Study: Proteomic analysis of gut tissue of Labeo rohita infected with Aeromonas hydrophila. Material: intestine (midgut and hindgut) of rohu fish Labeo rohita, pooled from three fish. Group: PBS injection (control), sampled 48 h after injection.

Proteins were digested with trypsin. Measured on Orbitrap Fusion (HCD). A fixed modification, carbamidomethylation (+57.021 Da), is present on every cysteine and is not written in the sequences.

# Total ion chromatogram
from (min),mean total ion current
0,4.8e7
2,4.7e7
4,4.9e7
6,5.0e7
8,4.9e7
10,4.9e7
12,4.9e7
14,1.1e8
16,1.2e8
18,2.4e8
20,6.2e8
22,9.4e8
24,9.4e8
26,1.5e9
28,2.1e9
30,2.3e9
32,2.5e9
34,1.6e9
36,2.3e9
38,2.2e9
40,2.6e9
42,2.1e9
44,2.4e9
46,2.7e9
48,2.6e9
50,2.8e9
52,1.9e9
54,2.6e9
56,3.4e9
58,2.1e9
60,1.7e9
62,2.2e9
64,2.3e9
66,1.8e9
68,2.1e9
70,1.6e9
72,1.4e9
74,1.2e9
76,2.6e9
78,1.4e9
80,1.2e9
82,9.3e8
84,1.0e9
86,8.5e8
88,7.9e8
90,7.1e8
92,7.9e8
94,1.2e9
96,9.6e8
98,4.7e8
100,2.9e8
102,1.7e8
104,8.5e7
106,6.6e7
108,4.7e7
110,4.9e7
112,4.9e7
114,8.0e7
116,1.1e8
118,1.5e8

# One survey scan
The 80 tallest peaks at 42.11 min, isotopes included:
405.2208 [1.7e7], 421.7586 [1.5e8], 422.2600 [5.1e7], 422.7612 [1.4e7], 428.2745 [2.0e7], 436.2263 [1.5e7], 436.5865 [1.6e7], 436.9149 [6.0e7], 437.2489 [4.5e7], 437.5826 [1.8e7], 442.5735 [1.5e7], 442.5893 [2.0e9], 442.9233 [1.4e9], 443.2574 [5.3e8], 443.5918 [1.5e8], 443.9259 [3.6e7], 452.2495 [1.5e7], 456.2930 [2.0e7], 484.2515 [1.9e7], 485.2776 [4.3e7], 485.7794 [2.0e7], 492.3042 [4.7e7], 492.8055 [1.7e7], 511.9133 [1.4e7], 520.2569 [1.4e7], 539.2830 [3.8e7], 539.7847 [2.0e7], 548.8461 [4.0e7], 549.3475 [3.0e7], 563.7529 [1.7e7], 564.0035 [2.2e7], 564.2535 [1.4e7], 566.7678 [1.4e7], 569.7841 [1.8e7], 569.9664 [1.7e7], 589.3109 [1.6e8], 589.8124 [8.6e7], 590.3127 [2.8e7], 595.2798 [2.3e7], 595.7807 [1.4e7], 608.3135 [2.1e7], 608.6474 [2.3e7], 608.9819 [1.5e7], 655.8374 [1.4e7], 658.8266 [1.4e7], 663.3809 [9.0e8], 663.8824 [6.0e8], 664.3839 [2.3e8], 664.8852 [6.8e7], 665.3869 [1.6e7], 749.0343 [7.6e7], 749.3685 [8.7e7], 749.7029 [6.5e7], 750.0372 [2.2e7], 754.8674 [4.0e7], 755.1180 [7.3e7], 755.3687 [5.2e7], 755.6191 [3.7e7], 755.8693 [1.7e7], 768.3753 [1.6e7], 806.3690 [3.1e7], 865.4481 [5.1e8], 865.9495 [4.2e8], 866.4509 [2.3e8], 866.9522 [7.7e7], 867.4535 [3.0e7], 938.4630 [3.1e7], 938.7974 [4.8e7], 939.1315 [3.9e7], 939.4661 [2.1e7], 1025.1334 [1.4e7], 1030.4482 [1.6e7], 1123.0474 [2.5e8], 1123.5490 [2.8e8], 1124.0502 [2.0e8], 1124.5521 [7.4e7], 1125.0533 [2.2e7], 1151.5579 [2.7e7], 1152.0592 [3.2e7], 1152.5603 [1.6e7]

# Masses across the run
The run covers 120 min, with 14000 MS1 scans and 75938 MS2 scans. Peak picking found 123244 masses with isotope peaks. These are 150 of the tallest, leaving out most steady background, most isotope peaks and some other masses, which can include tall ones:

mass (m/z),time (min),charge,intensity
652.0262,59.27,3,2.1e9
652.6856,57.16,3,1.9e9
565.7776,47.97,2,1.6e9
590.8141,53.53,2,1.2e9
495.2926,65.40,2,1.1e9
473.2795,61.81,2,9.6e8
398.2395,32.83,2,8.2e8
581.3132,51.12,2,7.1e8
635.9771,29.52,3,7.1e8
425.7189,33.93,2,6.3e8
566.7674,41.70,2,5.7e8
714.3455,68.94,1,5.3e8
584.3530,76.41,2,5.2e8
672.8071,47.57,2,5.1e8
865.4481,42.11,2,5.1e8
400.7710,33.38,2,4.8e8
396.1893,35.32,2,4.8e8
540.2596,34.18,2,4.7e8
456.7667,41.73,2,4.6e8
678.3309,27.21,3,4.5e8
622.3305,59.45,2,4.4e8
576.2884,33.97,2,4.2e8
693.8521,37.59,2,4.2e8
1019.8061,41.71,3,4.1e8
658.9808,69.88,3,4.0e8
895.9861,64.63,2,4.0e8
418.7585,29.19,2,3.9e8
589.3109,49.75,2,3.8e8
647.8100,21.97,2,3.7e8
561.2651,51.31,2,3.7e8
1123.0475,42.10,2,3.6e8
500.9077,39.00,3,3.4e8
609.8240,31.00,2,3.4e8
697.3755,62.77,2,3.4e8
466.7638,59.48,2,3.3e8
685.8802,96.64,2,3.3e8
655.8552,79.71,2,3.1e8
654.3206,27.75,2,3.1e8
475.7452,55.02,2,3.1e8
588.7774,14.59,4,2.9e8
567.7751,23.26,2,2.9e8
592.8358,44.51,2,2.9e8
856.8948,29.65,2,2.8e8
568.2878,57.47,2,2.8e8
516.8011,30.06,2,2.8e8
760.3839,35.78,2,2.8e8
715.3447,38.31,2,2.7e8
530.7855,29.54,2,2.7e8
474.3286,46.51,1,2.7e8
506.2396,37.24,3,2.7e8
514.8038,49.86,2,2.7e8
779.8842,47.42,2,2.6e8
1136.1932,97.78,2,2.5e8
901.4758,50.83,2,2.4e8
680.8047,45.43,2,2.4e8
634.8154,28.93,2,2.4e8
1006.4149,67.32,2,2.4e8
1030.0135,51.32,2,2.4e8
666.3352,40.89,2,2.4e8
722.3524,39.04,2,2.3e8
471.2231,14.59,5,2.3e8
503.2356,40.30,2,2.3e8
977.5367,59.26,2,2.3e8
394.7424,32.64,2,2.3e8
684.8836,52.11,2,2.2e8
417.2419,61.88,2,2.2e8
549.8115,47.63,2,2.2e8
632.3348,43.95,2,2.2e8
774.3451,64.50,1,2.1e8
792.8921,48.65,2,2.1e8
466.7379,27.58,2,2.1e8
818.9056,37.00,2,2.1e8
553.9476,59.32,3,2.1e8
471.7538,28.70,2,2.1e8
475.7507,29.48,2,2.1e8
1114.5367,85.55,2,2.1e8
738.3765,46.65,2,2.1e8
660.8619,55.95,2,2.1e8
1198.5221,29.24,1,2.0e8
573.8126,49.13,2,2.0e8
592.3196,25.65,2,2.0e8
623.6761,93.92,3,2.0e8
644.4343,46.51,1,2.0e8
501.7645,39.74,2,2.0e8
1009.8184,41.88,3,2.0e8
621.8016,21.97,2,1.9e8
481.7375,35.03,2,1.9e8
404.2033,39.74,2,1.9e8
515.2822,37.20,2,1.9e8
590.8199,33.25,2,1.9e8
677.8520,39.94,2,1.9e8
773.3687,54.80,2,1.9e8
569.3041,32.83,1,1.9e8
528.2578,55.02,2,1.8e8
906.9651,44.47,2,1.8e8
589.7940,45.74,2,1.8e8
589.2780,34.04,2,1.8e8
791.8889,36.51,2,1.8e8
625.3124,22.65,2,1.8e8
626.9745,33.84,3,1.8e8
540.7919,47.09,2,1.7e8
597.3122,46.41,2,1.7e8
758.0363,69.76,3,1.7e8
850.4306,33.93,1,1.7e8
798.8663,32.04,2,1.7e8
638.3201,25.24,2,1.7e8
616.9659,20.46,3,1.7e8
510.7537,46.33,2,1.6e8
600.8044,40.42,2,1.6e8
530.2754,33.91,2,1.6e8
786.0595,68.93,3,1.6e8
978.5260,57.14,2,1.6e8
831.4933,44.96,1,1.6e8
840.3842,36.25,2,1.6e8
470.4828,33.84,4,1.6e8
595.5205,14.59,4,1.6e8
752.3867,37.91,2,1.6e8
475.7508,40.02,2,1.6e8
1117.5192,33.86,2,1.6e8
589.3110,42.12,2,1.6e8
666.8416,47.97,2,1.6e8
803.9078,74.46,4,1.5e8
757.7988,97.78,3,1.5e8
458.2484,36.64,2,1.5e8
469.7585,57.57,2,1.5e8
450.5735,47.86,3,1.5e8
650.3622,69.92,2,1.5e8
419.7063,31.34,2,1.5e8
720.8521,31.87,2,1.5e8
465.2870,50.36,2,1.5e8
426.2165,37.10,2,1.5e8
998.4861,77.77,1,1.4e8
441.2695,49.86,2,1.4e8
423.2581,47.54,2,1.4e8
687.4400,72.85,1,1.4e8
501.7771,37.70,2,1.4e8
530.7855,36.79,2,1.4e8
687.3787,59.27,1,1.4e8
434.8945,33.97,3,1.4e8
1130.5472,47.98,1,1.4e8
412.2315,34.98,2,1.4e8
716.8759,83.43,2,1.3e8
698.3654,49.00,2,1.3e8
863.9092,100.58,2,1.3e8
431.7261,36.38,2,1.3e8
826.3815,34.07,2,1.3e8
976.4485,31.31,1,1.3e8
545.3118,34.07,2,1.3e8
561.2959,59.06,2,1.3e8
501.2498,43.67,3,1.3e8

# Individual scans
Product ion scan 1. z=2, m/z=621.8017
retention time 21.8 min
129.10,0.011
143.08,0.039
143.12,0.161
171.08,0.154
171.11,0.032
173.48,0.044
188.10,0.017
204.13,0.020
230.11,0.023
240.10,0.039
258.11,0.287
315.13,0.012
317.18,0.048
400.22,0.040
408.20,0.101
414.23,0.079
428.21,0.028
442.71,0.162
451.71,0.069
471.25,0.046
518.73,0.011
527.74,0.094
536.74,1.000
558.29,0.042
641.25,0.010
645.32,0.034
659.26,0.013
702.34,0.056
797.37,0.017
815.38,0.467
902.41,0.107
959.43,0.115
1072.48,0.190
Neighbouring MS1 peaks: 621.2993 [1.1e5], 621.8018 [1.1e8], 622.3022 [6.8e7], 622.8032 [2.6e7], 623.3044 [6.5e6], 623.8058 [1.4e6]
Best match: GLP[Oxidation]GSP[Oxidation]GSSGPP[Oxidation]GK, 0.90
Assigned peaks: 129.10: y1-H2O; 143.08: int P[Oxidation]G-CO; 143.12: a2; 171.08: int P[Oxidation]G; 171.11: b2; 204.13: y2; 240.10: int P[Oxidation]GS-H2O; 258.11: int P[Oxidation]GS; 315.13: int GSP[Oxidation]G; 317.18: y3; 400.22: a5; 408.20: y9(2+); 414.23: y4; 428.21: b5; 442.71: y10-H2O(2+); 451.71: y10(2+); 471.25: y5; 527.74: y12-H2O(2+); 536.74: y12(2+); 558.29: y6; 645.32: y7; 702.34: y8; 797.37: y9-H2O; 815.38: y9; 902.41: y10; 959.43: y11; 1072.48: y12

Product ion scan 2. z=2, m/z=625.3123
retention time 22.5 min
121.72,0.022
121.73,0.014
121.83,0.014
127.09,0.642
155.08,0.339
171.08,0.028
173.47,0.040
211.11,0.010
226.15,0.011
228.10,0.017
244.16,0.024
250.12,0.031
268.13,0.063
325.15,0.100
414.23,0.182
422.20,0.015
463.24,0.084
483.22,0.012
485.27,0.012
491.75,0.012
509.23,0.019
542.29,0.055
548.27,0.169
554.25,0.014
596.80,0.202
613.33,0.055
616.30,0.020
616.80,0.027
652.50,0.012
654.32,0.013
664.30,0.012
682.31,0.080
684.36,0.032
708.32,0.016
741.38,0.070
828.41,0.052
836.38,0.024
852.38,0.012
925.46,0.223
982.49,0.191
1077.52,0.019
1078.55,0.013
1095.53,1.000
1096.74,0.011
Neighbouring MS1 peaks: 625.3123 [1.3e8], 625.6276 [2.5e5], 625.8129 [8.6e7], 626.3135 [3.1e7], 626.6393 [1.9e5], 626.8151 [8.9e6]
Best match: GPP[Oxidation]GPSGAAGAP[Oxidation]GPK, 0.75
Assigned peaks: 127.09: a2; 155.08: b2; 171.08: int P[Oxidation]G; 211.11: int PP[Oxidation]; 226.15: y2-H2O; 244.16: y2; 250.12: b3-H2O; 268.13: b3; 325.15: b4; 414.23: y4; 422.20: b5; 463.24: y11(2+); 483.22: int P[Oxidation]GPSGA; 485.27: y5; 491.75: y12(2+); 509.23: b6; 542.29: y6; 548.27: y13(2+); 596.80: y14(2+); 613.33: y7; 616.30: parent-H2O(2+); 616.80: parent-NH3(2+); 684.36: y8; 708.32: b9; 741.38: y9; 828.41: y10; 836.38: b11; 925.46: y11; 982.49: y12; 1077.52: y13-H2O; 1095.53: y13

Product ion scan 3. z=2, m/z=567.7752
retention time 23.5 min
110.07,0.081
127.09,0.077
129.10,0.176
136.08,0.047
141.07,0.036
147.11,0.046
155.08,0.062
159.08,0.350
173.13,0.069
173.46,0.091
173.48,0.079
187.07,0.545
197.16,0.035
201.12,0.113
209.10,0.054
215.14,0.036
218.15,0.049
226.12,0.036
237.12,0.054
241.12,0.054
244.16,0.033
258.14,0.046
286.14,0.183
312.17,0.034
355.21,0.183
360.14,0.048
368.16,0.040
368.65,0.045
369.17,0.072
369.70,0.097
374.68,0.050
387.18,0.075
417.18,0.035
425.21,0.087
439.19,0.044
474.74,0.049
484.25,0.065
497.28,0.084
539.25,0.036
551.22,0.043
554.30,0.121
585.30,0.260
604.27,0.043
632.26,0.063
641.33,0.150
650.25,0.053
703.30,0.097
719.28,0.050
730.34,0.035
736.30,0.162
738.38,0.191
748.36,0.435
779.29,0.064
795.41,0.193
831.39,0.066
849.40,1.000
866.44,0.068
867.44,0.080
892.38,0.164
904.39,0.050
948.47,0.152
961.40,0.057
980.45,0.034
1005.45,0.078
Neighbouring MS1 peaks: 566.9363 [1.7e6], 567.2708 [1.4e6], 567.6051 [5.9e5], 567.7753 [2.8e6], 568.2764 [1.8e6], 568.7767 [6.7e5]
Best match: DAVTYTEHAK, 0.99
Assigned peaks: 110.07: imm. H; 129.10: y1-H2O; 136.08: imm. Y; 147.11: y1; 159.08: a2; 187.07: b2; 201.12: y2-NH3; 209.10: int HA; 218.15: y2; 258.14: a3; 286.14: b3; 355.21: y3; 368.16: int TEH; 369.17: b4-H2O; 374.68: y6(2+); 387.18: b4; 425.21: y7(2+); 439.19: int TEHA; 474.74: y8(2+); 484.25: y4; 585.30: y5; 748.36: y6; 831.39: y7-H2O; 849.40: y7; 948.47: y8

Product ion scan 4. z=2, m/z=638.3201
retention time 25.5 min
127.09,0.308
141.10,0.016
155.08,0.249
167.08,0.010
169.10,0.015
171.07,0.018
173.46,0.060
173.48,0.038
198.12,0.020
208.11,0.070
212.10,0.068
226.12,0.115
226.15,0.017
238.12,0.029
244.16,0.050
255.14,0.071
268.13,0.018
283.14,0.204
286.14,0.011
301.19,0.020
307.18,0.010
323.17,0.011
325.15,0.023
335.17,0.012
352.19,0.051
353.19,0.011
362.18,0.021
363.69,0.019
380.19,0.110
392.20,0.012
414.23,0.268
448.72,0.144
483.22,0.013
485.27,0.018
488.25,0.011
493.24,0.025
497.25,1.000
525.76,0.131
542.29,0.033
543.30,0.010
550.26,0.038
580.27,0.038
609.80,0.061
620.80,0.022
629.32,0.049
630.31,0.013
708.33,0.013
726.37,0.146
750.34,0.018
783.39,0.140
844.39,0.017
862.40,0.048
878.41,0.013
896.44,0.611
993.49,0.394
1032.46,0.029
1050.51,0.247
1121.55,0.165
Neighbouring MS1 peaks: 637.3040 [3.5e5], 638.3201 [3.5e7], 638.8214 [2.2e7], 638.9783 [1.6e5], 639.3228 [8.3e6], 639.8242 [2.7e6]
Best match: GPAGPP[Oxidation]GPSGAP[Oxidation]GPK, 0.90
Assigned peaks: 127.09: a2; 141.10: int PA-CO; 155.08: b2; 169.10: int PA; 171.07: int P[Oxidation]G; 198.12: a3; 208.11: b3-H2O; 226.12: b3; 226.15: y2-H2O; 244.16: y2; 255.14: a4; 268.13: int GPP[Oxidation]; 283.14: b4; 301.19: y3; 323.17: int PAGP; 325.15: int GPP[Oxidation]G; 352.19: a5; 362.18: b5-H2O; 363.69: y8(2+); 380.19: b5; 392.20: y9(2+); 414.23: y4; 448.72: y10(2+); 483.22: int P[Oxidation]GPSGA; 485.27: y5; 488.25: y11-H2O(2+); 493.24: b6; 497.25: y11(2+); 525.76: y12(2+); 542.29: y6; 550.26: b7; 609.80: y14(2+); 629.32: y7; 726.37: y8; 783.39: y9; 844.39: b11-H2O; 862.40: b11; 896.44: y10; 993.49: y11; 1032.46: b13; 1050.51: y12; 1121.55: y13

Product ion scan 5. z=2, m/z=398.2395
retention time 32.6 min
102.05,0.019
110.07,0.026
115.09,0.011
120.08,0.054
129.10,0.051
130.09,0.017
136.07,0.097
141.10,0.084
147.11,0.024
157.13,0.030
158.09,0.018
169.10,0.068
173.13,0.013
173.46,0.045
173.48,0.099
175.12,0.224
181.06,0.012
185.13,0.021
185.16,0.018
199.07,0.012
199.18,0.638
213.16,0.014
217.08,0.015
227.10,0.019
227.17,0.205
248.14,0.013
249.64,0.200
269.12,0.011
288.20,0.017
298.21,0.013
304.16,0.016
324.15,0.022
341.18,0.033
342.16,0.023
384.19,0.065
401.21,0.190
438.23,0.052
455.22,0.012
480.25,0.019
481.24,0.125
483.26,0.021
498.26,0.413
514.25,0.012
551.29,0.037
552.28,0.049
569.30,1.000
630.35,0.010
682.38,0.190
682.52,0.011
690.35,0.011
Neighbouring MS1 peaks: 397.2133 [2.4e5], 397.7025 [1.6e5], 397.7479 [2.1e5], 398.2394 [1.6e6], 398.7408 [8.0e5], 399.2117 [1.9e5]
Best match: IIAPPER, 0.99
Assigned peaks: 102.05: imm. E; 141.10: int AP-CO; 157.13: int IA-CO; 158.09: y1-NH3; 169.10: int AP; 175.12: y1; 185.13: int IA; 199.18: a2; 227.10: int PE; 227.17: b2; 249.64: y4(2+); 298.21: b3; 304.16: y2; 324.15: int PPE; 384.19: y3-NH3; 401.21: y3; 480.25: y4-H2O; 481.24: y4-NH3; 498.26: y4; 551.29: y5-H2O; 552.28: y5-NH3; 569.30: y5; 682.38: y6

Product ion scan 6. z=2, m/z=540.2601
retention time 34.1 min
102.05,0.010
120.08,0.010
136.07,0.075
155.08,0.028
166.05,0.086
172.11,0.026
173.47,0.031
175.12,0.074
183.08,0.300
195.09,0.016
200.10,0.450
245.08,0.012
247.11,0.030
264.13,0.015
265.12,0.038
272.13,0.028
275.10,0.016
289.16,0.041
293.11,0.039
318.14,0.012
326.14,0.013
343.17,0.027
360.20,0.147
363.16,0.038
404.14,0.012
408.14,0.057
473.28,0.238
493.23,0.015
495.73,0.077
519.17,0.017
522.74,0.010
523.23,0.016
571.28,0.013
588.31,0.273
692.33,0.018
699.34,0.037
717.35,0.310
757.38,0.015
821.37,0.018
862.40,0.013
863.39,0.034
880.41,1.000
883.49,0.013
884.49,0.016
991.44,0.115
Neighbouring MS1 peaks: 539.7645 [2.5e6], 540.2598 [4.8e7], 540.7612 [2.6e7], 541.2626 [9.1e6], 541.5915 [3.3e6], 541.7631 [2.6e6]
Best match: AQYEDIANR, 0.99
Assigned peaks: 102.05: imm. E; 136.07: imm. Y; 172.11: a2; 175.12: y1; 183.08: b2-NH3; 200.10: b2; 245.08: int ED; 265.12: int YE-CO; 272.13: y2-NH3; 275.10: int YE-H2O; 289.16: y2; 293.11: int YE; 343.17: y3-NH3; 360.20: y3; 363.16: b3; 408.14: int YED; 473.28: y4; 495.73: y8-H2O(2+); 571.28: y5-NH3; 588.31: y5; 699.34: y6-H2O; 717.35: y6; 862.40: y7-H2O; 863.39: y7-NH3; 880.41: y7; 991.44: y8-NH3

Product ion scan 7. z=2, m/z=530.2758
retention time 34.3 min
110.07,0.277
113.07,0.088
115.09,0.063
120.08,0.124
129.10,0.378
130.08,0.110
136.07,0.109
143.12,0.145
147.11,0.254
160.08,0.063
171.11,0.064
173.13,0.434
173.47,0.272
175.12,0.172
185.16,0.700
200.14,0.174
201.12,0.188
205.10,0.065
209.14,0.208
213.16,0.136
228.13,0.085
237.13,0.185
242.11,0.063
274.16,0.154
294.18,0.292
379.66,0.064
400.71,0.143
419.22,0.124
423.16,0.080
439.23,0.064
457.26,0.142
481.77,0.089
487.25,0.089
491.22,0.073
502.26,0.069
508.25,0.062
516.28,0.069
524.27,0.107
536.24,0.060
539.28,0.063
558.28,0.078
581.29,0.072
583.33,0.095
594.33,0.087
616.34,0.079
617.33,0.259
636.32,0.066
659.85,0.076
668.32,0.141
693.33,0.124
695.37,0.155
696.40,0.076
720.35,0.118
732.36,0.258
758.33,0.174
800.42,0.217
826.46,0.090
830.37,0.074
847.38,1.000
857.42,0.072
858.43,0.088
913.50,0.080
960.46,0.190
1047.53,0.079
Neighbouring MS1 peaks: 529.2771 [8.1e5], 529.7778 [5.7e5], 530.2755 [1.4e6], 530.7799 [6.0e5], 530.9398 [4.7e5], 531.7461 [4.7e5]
Best match: VIDDTNLNR, 0.99
Assigned peaks: 175.12: y1; 185.16: a2; 213.16: b2; 516.28: y4; 617.33: y5; 732.36: y6; 847.38: y7; 960.46: y8

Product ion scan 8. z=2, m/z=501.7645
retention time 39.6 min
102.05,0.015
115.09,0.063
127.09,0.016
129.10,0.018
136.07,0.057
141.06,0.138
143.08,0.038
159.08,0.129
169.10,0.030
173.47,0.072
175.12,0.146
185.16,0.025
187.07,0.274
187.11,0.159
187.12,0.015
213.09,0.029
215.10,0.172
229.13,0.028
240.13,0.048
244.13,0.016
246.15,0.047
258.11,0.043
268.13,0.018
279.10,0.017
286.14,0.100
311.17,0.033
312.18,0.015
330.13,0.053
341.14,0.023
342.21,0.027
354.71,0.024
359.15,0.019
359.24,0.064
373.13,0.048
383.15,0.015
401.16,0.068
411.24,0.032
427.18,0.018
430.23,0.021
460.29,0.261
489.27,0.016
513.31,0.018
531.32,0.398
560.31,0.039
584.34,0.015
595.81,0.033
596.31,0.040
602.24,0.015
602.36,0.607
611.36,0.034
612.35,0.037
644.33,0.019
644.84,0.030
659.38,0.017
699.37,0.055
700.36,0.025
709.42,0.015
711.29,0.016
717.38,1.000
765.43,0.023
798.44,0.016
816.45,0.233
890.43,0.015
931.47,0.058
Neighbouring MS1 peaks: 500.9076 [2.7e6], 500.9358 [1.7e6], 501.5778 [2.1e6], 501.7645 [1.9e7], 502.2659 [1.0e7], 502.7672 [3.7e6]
Best match: ADVDAATLAR, 0.99
Assigned peaks: 115.09: int AA-CO; 143.08: int AA; 159.08: a2; 175.12: y1; 187.07: b2; 187.11: int DV-CO; 215.10: int DV; 229.13: y2-NH3; 244.13: int AAT; 246.15: y2; 258.11: int DAA; 268.13: b3-H2O; 286.14: b3; 330.13: int DVD; 342.21: y3-NH3; 359.15: int DAAT; 359.24: y3; 383.15: b4-H2O; 401.16: b4; 460.29: y4; 513.31: y5-H2O; 531.32: y5; 584.34: y6-H2O; 602.36: y6; 699.37: y7-H2O; 700.36: y7-NH3; 717.38: y7; 798.44: y8-H2O; 816.45: y8; 931.47: y9

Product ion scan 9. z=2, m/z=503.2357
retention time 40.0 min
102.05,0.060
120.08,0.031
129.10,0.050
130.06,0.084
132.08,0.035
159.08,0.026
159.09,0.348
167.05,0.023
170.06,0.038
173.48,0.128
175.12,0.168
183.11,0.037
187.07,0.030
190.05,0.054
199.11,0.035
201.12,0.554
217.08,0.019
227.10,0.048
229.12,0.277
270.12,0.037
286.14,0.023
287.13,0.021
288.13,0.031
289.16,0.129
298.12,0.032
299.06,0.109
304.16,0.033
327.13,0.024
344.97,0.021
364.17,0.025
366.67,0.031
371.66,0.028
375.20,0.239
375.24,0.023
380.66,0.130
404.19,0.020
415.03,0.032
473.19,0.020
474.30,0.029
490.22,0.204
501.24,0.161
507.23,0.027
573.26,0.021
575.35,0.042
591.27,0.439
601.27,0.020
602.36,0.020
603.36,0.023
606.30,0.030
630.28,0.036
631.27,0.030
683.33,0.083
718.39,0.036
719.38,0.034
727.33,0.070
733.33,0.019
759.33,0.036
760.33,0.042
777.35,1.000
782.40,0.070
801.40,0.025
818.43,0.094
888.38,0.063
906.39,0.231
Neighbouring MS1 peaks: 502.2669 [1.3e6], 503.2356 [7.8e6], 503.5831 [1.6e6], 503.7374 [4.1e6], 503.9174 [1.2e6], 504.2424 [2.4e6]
Best match: VEWTDAER, 0.99
Assigned peaks: 102.05: imm. E; 159.08: int DA-CO; 159.09: imm. W; 175.12: y1; 187.07: int DA; 201.12: a2; 217.08: int TD; 229.12: b2; 270.12: int WT-H2O; 287.13: y2-NH3; 288.13: int WT; 304.16: y2; 375.20: y3; 380.66: y6-NH3(2+); 473.19: y4-NH3; 490.22: y4; 573.26: y5-H2O; 591.27: y5; 631.27: b5; 759.33: y6-H2O; 777.35: y6; 888.38: y7-H2O; 906.39: y7

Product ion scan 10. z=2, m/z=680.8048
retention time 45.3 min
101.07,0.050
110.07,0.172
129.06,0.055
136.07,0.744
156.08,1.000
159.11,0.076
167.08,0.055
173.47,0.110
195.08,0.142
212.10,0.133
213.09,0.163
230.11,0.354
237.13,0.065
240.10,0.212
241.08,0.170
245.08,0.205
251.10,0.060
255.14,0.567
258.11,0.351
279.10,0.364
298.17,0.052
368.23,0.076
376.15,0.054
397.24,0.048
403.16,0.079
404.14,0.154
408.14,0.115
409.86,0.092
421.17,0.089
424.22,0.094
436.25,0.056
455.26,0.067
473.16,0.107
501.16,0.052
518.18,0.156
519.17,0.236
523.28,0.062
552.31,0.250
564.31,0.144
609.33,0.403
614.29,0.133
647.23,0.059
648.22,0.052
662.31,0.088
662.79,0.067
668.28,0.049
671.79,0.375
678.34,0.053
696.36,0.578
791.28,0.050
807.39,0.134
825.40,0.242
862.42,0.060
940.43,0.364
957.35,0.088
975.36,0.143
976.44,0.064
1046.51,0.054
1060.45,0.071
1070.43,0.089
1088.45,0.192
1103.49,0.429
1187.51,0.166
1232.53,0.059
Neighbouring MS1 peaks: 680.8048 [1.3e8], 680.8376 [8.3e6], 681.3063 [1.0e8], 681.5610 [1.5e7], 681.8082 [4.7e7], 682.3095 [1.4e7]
Best match: QEYDESGPSIVH, 0.99
Assigned peaks: 101.07: a1; 110.07: imm. H; 136.07: imm. Y; 156.08: y1; 230.11: a2; 237.13: y2-H2O; 240.10: b2-H2O; 241.08: b2-NH3; 245.08: int DE; 251.10: int YD-CO; 255.14: y2; 258.11: b2; 279.10: int YD; 298.17: int PSI; 368.23: y3; 397.24: int PSIV; 403.16: b3-H2O; 404.14: b3-NH3; 408.14: int EYD; 421.17: b3; 455.26: y4; 518.18: b4-H2O; 519.17: b4-NH3; 552.31: y5; 609.33: y6; 647.23: b5-H2O; 671.79: parent-H2O(2+); 696.36: y7; 791.28: b7-H2O; 807.39: y8-H2O; 825.40: y8; 940.43: y9; 975.36: b9-H2O; 1088.45: b10-H2O; 1103.49: y10; 1187.51: b11-H2O; 1232.53: y11

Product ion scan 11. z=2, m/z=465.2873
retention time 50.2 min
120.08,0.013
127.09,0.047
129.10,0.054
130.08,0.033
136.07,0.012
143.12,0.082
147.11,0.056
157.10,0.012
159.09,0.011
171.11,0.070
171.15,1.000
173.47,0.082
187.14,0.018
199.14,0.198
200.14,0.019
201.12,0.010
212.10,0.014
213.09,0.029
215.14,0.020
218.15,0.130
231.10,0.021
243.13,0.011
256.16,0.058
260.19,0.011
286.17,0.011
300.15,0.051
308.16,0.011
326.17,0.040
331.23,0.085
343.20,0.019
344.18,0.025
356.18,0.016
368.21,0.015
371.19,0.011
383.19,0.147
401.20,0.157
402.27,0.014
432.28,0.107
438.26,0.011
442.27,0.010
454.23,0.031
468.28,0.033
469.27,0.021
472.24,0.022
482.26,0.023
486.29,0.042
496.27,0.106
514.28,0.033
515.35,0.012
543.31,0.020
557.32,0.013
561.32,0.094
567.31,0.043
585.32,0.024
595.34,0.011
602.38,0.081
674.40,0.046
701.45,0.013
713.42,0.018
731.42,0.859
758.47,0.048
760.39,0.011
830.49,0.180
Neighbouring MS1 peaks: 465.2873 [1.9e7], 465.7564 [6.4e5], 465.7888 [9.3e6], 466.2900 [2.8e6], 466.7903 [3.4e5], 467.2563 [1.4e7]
Best match: VVGLETIAK, 0.99
Assigned peaks: 129.10: y1-H2O; 130.08: y1-NH3; 143.12: int GL-CO; 147.11: y1; 157.10: int VG; 171.11: int GL; 171.15: a2; 187.14: int TI-CO; 199.14: b2; 201.12: y2-NH3; 213.09: int ET-H2O; 215.14: int TI; 218.15: y2; 231.10: int ET; 243.13: int LE; 256.16: b3; 286.17: int TIA; 300.15: int GLE; 326.17: int LET-H2O; 331.23: y3; 344.18: int LET; 401.20: int GLET; 432.28: y4; 543.31: y5-H2O; 561.32: y5; 674.40: y6; 713.42: y7-H2O; 731.42: y7; 830.49: y8

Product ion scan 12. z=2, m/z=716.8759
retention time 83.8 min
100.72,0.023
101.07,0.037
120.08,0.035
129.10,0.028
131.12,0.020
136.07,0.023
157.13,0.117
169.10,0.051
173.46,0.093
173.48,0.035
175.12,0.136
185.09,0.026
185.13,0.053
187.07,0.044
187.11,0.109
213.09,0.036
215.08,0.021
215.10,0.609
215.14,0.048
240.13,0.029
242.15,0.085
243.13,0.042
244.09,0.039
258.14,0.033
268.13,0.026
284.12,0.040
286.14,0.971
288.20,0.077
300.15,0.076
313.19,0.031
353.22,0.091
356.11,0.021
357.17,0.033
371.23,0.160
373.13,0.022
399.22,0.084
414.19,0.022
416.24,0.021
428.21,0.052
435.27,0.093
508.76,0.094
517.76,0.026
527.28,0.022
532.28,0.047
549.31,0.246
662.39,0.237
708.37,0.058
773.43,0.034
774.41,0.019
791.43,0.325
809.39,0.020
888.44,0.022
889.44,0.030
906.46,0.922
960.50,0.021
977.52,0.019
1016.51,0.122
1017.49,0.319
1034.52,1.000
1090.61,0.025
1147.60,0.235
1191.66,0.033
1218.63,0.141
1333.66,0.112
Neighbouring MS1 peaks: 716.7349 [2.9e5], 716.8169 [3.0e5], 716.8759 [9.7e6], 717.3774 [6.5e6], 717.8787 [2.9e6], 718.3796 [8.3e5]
Best match: VDALQDEINFLR, 0.99
Assigned peaks: 101.07: imm. Q; 120.08: imm. F; 157.13: int AL-CO; 175.12: y1; 185.13: int AL; 187.07: int DA; 187.11: a2; 215.10: b2; 215.14: int EI-CO; 242.15: int LQ; 243.13: int EI; 244.09: int QD; 258.14: a3; 268.13: b3-H2O; 286.14: b3; 288.20: y2; 300.15: int DAL; 313.19: int ALQ; 357.17: int LQD; 371.23: a4; 373.13: int QDE; 399.22: b4; 428.21: int DALQ; 435.27: y3; 508.76: y8-H2O(2+); 517.76: y8(2+); 532.28: y4-NH3; 549.31: y4; 662.39: y5; 773.43: y6-H2O; 774.41: y6-NH3; 791.43: y6; 888.44: y7-H2O; 889.44: y7-NH3; 906.46: y7; 1016.51: y8-H2O; 1017.49: y8-NH3; 1034.52: y8; 1147.60: y9; 1218.63: y10; 1333.66: y11

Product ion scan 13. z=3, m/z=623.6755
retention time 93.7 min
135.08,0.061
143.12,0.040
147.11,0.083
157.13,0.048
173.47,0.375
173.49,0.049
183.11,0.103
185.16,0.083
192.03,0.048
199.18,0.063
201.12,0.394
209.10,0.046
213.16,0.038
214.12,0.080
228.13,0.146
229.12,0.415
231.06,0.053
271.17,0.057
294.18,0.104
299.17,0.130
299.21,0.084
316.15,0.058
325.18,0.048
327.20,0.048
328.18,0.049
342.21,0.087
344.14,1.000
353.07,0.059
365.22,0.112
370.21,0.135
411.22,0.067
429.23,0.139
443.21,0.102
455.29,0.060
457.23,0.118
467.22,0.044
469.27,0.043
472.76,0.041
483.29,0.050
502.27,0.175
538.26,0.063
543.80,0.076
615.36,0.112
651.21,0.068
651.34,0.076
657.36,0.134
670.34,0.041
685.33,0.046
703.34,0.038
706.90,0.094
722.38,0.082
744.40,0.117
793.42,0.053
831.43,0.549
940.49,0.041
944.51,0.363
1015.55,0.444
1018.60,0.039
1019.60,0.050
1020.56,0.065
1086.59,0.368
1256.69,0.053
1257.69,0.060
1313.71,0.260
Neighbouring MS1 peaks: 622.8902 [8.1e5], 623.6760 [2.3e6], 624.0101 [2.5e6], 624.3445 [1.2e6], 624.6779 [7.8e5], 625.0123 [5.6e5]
Best match: IDDLVGGLAALSELHAFK, 0.99
Assigned peaks: 147.11: y1; 183.11: y3(2+); 185.16: int LV-CO; 201.12: a2; 209.10: int HA; 213.16: int LV; 214.12: int VGG; 228.13: int GGL; 229.12: b2; 231.06: int DD; 294.18: y2; 299.17: int GGLA; 316.15: a3; 327.20: int LVGG; 328.18: int DLV; 344.14: b3; 365.22: y3; 429.23: a4; 443.21: int DDLV; 457.23: b4; 467.22: int SELH; 472.76: y8(2+); 502.27: y4; 543.80: y10(2+); 615.36: y5; 657.36: y13(2+); 670.34: b7; 706.90: y14(2+); 744.40: y6; 831.43: y7; 944.51: y8; 1015.55: y9; 1020.56: b11-H2O; 1086.59: y10; 1256.69: y12; 1257.69: y12 isotope; 1313.71: y13

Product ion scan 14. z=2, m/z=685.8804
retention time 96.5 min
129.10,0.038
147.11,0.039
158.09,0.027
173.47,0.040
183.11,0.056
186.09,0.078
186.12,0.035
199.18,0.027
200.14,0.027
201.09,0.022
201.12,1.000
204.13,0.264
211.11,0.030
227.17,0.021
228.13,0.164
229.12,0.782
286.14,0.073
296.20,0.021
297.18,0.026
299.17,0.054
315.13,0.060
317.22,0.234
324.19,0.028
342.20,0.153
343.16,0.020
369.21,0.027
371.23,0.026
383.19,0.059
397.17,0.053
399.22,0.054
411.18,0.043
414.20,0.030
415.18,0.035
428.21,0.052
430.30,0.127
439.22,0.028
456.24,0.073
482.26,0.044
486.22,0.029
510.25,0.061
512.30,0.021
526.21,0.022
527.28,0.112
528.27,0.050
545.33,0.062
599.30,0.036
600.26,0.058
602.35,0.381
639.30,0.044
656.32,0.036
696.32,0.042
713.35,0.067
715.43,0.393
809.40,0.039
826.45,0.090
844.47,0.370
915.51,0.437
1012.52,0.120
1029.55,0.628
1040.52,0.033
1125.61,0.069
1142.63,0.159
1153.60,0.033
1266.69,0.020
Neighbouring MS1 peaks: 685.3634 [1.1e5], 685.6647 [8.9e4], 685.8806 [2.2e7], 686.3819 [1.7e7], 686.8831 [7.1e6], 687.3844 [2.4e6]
Best match: DLLNAELGDILGK, 0.99
Assigned peaks: 129.10: y1-H2O; 147.11: y1; 158.09: int NA-CO; 186.09: int NA; 186.12: y2-H2O; 199.18: int LL-CO; 200.14: int LN-CO; 201.09: int AE; 201.12: a2; 204.13: y2; 211.11: b2-H2O; 227.17: int LL; 228.13: int LN; 229.12: b2; 286.14: int LGD; 299.17: int LNA; 315.13: int NAE; 317.22: y3; 324.19: b3-H2O; 342.20: b3; 399.22: int LGDI; 415.18: int ELGD; 428.21: int LNAE; 430.30: y4; 439.22: b4-NH3; 456.24: b4; 510.25: b5-NH3; 527.28: b5; 545.33: y5; 602.35: y6; 639.30: b6-NH3; 656.32: b6; 715.43: y7; 809.40: b8-NH3; 844.47: y8; 915.51: y9; 1012.52: y10-NH3; 1029.55: y10; 1125.61: y11-NH3; 1142.63: y11

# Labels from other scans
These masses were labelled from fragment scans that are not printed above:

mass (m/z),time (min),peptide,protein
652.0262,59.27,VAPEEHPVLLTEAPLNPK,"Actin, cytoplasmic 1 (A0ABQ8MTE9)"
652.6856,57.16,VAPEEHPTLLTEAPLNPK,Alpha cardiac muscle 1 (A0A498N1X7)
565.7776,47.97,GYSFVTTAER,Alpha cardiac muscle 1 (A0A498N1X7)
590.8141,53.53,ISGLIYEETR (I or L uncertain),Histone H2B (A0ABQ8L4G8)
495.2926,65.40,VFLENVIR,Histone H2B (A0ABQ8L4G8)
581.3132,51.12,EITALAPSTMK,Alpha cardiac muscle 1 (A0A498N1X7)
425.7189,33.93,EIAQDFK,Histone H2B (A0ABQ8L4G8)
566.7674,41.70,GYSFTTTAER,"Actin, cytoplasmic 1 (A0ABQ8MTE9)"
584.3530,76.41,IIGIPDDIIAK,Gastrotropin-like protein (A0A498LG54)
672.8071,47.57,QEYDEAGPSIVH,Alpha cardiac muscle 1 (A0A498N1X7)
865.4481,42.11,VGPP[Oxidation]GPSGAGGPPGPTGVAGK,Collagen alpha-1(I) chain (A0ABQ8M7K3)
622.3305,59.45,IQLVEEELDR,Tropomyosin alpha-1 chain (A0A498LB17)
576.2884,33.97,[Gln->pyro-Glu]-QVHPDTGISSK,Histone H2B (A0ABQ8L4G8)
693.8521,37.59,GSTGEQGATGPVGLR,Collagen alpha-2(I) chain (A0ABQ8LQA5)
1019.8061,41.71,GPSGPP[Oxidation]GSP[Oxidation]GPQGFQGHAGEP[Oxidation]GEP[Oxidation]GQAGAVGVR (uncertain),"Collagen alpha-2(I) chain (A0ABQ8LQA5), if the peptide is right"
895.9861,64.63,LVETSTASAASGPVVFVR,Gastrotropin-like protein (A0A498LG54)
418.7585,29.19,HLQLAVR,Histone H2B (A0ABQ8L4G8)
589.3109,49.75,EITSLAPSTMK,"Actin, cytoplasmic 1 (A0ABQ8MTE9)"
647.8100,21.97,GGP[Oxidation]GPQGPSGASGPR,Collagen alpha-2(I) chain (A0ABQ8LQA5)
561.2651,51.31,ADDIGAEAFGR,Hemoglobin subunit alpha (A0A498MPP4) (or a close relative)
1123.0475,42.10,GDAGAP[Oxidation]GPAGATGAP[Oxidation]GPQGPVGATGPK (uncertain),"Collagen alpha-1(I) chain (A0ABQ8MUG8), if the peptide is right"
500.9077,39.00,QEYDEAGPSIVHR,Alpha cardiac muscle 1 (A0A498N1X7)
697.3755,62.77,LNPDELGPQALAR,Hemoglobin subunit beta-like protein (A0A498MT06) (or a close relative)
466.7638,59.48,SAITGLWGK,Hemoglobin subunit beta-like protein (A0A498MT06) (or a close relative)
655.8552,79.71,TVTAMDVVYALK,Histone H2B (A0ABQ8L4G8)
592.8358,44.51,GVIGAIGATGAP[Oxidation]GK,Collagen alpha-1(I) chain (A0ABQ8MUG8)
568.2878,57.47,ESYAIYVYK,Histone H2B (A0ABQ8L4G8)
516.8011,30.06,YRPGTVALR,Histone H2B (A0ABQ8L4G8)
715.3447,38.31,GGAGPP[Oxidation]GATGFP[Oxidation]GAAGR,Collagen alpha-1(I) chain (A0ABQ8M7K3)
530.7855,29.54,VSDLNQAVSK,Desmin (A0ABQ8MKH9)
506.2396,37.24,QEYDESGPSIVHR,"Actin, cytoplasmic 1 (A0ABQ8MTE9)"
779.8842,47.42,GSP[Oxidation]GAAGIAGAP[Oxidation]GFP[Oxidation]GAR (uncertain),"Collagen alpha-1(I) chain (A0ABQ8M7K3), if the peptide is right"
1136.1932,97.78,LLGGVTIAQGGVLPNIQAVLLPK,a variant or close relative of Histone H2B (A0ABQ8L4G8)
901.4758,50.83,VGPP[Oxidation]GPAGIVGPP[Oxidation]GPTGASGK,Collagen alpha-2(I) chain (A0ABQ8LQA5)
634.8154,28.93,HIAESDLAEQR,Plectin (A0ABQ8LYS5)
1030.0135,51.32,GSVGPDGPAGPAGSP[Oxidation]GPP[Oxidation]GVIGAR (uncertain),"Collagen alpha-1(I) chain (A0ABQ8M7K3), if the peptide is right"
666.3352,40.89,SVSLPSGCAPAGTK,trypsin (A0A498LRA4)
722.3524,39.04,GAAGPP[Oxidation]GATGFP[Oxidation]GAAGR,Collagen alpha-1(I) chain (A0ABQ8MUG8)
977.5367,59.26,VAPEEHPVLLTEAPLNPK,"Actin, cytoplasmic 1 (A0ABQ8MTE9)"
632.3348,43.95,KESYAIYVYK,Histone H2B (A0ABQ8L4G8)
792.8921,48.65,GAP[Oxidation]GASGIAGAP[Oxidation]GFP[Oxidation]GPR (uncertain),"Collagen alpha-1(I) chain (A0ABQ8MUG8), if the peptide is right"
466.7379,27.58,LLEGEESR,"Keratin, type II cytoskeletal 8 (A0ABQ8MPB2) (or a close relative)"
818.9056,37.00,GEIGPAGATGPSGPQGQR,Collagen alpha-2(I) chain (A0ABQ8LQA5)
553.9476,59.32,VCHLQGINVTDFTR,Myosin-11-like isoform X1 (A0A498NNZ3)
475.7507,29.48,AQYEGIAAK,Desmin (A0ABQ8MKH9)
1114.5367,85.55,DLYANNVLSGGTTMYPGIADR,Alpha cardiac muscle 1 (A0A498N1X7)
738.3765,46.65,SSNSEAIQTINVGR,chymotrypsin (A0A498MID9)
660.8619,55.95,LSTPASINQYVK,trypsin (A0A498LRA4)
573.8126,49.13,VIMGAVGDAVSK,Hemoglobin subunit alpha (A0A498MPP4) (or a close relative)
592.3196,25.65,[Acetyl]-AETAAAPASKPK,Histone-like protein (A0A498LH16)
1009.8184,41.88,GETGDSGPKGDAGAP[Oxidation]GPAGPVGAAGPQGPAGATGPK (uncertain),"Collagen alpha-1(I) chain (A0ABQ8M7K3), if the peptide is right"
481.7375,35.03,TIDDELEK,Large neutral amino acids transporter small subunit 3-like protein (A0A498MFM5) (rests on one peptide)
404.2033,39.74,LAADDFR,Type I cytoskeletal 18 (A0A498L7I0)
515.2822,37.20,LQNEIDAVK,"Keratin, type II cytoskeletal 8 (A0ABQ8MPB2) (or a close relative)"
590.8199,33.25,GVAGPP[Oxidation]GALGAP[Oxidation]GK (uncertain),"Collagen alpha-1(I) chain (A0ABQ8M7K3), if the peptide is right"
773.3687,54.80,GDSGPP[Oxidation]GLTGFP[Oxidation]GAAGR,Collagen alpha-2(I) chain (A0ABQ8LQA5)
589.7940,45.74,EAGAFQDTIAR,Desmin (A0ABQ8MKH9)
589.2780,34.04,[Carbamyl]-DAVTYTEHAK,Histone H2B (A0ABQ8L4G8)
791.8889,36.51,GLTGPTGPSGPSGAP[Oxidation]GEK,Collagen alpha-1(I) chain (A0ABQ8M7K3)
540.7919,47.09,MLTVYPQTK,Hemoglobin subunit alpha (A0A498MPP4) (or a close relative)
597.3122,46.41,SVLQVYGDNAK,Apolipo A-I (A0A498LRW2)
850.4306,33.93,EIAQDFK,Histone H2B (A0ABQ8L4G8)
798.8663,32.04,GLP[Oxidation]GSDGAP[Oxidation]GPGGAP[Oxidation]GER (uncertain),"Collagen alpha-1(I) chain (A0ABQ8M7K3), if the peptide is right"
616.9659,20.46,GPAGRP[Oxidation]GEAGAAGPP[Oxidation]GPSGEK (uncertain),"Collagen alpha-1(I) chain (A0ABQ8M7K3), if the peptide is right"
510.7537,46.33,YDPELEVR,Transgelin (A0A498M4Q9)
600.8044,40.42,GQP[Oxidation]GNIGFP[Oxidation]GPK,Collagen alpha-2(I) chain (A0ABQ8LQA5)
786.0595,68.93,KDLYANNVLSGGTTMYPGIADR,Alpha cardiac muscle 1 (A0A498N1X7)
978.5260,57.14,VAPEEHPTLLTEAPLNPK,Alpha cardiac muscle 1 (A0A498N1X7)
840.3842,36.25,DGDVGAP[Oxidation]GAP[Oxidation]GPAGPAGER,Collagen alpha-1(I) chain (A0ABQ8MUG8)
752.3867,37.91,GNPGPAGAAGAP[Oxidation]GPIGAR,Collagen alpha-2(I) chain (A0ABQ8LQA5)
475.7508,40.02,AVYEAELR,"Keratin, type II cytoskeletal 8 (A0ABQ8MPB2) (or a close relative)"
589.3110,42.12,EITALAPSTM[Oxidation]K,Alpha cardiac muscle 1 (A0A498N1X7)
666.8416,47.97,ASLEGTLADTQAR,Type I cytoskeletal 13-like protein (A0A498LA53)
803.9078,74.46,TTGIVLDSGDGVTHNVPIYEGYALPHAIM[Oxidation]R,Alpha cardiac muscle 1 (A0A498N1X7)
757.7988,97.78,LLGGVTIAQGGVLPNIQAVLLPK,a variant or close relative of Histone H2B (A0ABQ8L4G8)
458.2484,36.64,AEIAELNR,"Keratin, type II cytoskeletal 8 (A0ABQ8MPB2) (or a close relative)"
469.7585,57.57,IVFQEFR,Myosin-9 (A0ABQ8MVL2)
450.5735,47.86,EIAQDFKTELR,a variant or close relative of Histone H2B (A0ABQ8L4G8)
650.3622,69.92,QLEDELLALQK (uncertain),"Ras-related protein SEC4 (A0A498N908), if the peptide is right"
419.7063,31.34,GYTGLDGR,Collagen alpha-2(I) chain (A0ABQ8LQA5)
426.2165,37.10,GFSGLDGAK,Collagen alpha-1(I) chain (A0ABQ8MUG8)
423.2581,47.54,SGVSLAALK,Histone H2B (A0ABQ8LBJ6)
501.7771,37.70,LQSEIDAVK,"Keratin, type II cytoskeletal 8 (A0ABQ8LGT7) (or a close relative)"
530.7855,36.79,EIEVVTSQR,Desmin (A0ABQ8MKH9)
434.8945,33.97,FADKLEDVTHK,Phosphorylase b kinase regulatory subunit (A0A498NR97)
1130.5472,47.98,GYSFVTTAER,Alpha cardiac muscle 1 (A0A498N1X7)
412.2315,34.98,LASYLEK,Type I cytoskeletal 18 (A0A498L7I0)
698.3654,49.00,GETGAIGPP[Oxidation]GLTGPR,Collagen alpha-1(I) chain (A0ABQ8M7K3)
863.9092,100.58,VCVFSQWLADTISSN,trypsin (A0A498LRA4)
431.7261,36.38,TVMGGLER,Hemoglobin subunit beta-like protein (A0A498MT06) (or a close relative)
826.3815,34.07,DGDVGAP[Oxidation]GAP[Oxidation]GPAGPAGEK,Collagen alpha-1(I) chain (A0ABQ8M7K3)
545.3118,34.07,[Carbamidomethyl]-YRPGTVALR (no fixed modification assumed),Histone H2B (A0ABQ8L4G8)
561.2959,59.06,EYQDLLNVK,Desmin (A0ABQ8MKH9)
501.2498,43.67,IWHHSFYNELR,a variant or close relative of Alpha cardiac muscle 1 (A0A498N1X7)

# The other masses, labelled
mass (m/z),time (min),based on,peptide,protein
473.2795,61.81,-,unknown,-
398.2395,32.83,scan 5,IIAPPER,Alpha cardiac muscle 1 (A0A498N1X7)
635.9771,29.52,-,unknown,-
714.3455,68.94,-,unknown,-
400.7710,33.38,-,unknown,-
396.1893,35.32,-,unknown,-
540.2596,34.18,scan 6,AQYEDIANR,"Keratin, type II cytoskeletal 8 (A0ABQ8LGT7) (or a close relative)"
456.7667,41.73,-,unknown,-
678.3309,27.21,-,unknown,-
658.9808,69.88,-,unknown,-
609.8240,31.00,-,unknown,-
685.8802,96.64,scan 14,DLLNAELGDILGK,Ictacalcin (A0ABQ8LXC8)
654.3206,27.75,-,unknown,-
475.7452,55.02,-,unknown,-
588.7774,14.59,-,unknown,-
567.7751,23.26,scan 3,DAVTYTEHAK,Histone H2B (A0ABQ8L4G8)
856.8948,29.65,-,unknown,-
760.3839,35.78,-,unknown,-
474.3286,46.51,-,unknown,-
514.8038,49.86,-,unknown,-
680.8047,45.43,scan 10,QEYDESGPSIVH,"Actin, cytoplasmic 1 (A0ABQ8MTE9)"
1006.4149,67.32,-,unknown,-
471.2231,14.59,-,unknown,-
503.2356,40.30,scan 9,VEWTDAER,Hemoglobin subunit beta-like protein (A0A498MT06) (or a close relative)
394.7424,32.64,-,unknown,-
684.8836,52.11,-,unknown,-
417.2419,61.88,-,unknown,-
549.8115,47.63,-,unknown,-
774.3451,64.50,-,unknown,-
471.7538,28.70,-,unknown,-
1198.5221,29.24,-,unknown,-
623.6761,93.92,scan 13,IDDLVGGLAALSELHAFK,Hemoglobin subunit alpha (A0A498MPP4) (or a close relative)
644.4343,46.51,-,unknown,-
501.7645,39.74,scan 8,ADVDAATLAR,Desmin (A0ABQ8MKH9)
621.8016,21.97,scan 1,GLP[Oxidation]GSP[Oxidation]GSSGPP[Oxidation]GK,Collagen alpha-2(I) chain (A0ABQ8LQA5)
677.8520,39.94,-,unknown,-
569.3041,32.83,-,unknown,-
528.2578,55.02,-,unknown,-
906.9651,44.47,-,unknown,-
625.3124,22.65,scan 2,GPP[Oxidation]GPSGAAGAP[Oxidation]GPK (uncertain),"Collagen alpha-1(I) chain (A0ABQ8MUG8), if the peptide is right"
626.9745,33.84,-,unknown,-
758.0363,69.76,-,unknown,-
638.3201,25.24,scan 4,GPAGPP[Oxidation]GPSGAP[Oxidation]GPK,Collagen alpha-1(I) chain (A0ABQ8M7K3)
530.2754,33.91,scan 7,VIDDTNLNR,Type I cytoskeletal 18 (A0A498L7I0)
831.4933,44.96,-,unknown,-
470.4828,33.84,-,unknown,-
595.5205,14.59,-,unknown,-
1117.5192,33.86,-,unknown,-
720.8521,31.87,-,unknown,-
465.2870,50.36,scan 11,VVGLETIAK,Myosin-11-like isoform X1 (A0A498NNZ3)
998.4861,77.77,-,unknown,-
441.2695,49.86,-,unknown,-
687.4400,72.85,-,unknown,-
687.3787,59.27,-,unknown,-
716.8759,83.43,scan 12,VDALQDEINFLR,"Keratin, type II cytoskeletal 8 (A0ABQ8MPB2) (or a close relative)"
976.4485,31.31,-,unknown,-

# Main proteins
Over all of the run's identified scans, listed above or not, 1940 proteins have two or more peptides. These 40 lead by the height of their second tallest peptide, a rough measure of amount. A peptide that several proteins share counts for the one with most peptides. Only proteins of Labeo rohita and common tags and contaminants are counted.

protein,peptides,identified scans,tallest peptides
"Alpha cardiac muscle 1 (ROHU_005639, A0A498N1X7)",50,294,2.6e9 1.9e9 1.6e9
"Histone H2B (H4Q32_028412, A0ABQ8L4G8)",42,168,2.0e9 1.5e9 1.5e9
"Actin, cytoplasmic 1 (H4Q32_009896, A0ABQ8MTE9)",29,136,2.1e9 5.7e8 3.8e8
"Collagen alpha-1(I) chain (H4Q32_017025, A0ABQ8M7K3)",50,168,5.7e8 5.1e8 2.7e8
"Collagen alpha-2(I) chain (H4Q32_006144, A0ABQ8LQA5)",46,132,4.2e8 4.1e8 3.7e8
"Gastrotropin-like protein (ROHU_003058, A0A498LG54)",10,45,5.2e8 4.0e8 1.3e8
"Hemoglobin subunit beta-like protein (ROHU_017594, A0A498MT06)",12,68,3.4e8 3.3e8 2.3e8
"Collagen alpha-1(I) chain (H4Q32_010349, A0ABQ8MUG8)",35,86,3.6e8 2.9e8 2.3e8
"Keratin, type II cytoskeletal 8 (H4Q32_015947, A0ABQ8LGT7)",48,121,4.7e8 2.3e8 1.4e8
"Myosin-11-like isoform X1 (ROHU_015601, A0A498NNZ3)",142,435,3.1e8 2.1e8 1.5e8
"Desmin (H4Q32_011882, A0ABQ8MKH9)",37,104,2.7e8 2.1e8 2.0e8
"trypsin (ROHU_005031, A0A498LRA4)",8,34,2.4e8 2.1e8 1.3e8
"Hemoglobin subunit alpha (ROHU_017595, A0A498MPP4)",9,41,3.7e8 2.0e8 2.0e8
"Keratin, type II cytoskeletal 8 (H4Q32_012268, A0ABQ8MPB2)",29,86,2.1e8 1.9e8 1.6e8
"Type I cytoskeletal 18 (ROHU_030168, A0A498L7I0)",42,105,1.9e8 1.6e8 1.4e8
"Type I cytoskeletal 13-like protein (ROHU_035635, A0A498LA53)",45,100,1.6e8 1.5e8 9.9e7
"Tropomyosin alpha-1 chain (ROHU_019143, A0A498LB17)",25,52,4.4e8 1.4e8 8.7e7
"Histone-like protein (ROHU_032351, A0A498LH16)",5,9,2.0e8 1.3e8 2.0e7
"Phosphorylase b kinase regulatory subunit (ROHU_015029, A0A498NR97)",33,76,1.4e8 1.1e8 8.8e7
"Histone H1 (ROHU_023657, A0A498L675)",8,22,1.2e8 1.1e8 9.3e7
"Histone H2B (H4Q32_018121, A0ABQ8LBJ6)",10,21,1.4e8 1.1e8 9.9e7
"Myosin light polypeptide 6-like isoform X2 (ROHU_011726, A0A498LIL1)",14,47,1.2e8 1.0e8 8.0e7
"Filamin-A-like isoform X2 (ROHU_022969, A0A498MUQ8)",123,268,9.9e7 8.9e7 6.6e7
"Tryptophan 2,3-dioxygenase (TDO2, A0A498NRY6)",35,95,1.0e8 8.9e7 8.3e7
"Elongation factor 1-alpha (ROHU_020751, A0A498N372)",20,46,1.6e8 8.4e7 8.2e7
"Collagen alpha-3(VI) chain-like protein (ROHU_018803, A0A498NB91)",114,265,1.0e8 8.3e7 7.8e7
"chymotrypsin (ROHU_024464, A0A498MID9)",13,43,2.1e8 8.2e7 7.6e7
"Tubulin alpha chain (ROHU_036641, A0A498N052)",38,91,9.0e7 7.3e7 4.3e7
"Myosin regulatory light polypeptide 9 (ROHU_015016, A0A498NQV2)",18,57,9.4e7 7.1e7 6.2e7
"Calmodulin (ROHU_020553, A0A498N206)",22,38,9.1e7 6.8e7 6.2e7
"ADP ATP translocase 2 (ROHU_032332, A0A498LHT6)",23,50,7.5e7 6.6e7 5.4e7
"Transgelin (ROHU_028681, A0A498M4Q9)",21,53,1.6e8 6.5e7 6.3e7
"peptidylprolyl isomerase (ROHU_036535, A0A498N9I9)",4,10,7.4e7 6.5e7 2.6e6
"ATP synthase subunit beta (H4Q32_023731, A0ABQ8MC50)",26,77,6.5e7 6.4e7 6.1e7
"pancreatic elastase (ROHU_002227, A0A498NIE7)",9,31,8.9e7 6.4e7 5.7e7
"Ubiquitin-ribosomal protein eS31 fusion protein (ROHU_022504, A0A498N035)",5,16,7.0e7 6.3e7 3.1e7
"ATP synthase subunit alpha (ROHU_004846, A0A498NGM2)",23,55,6.3e7 6.2e7 6.0e7
"Sodium/potassium-transporting ATPase subunit alpha-1 (ROHU_028798, A0A498M4D0)",55,99,8.2e7 6.1e7 4.0e7
"Carbonic anhydrase (H4Q32_019997, A0ABQ8LGS8)",7,19,9.7e7 5.9e7 2.4e7
"Tubulin beta chain (H4Q32_021170, A0ABQ8M2F9)",43,99,6.4e7 5.8e7 4.2e7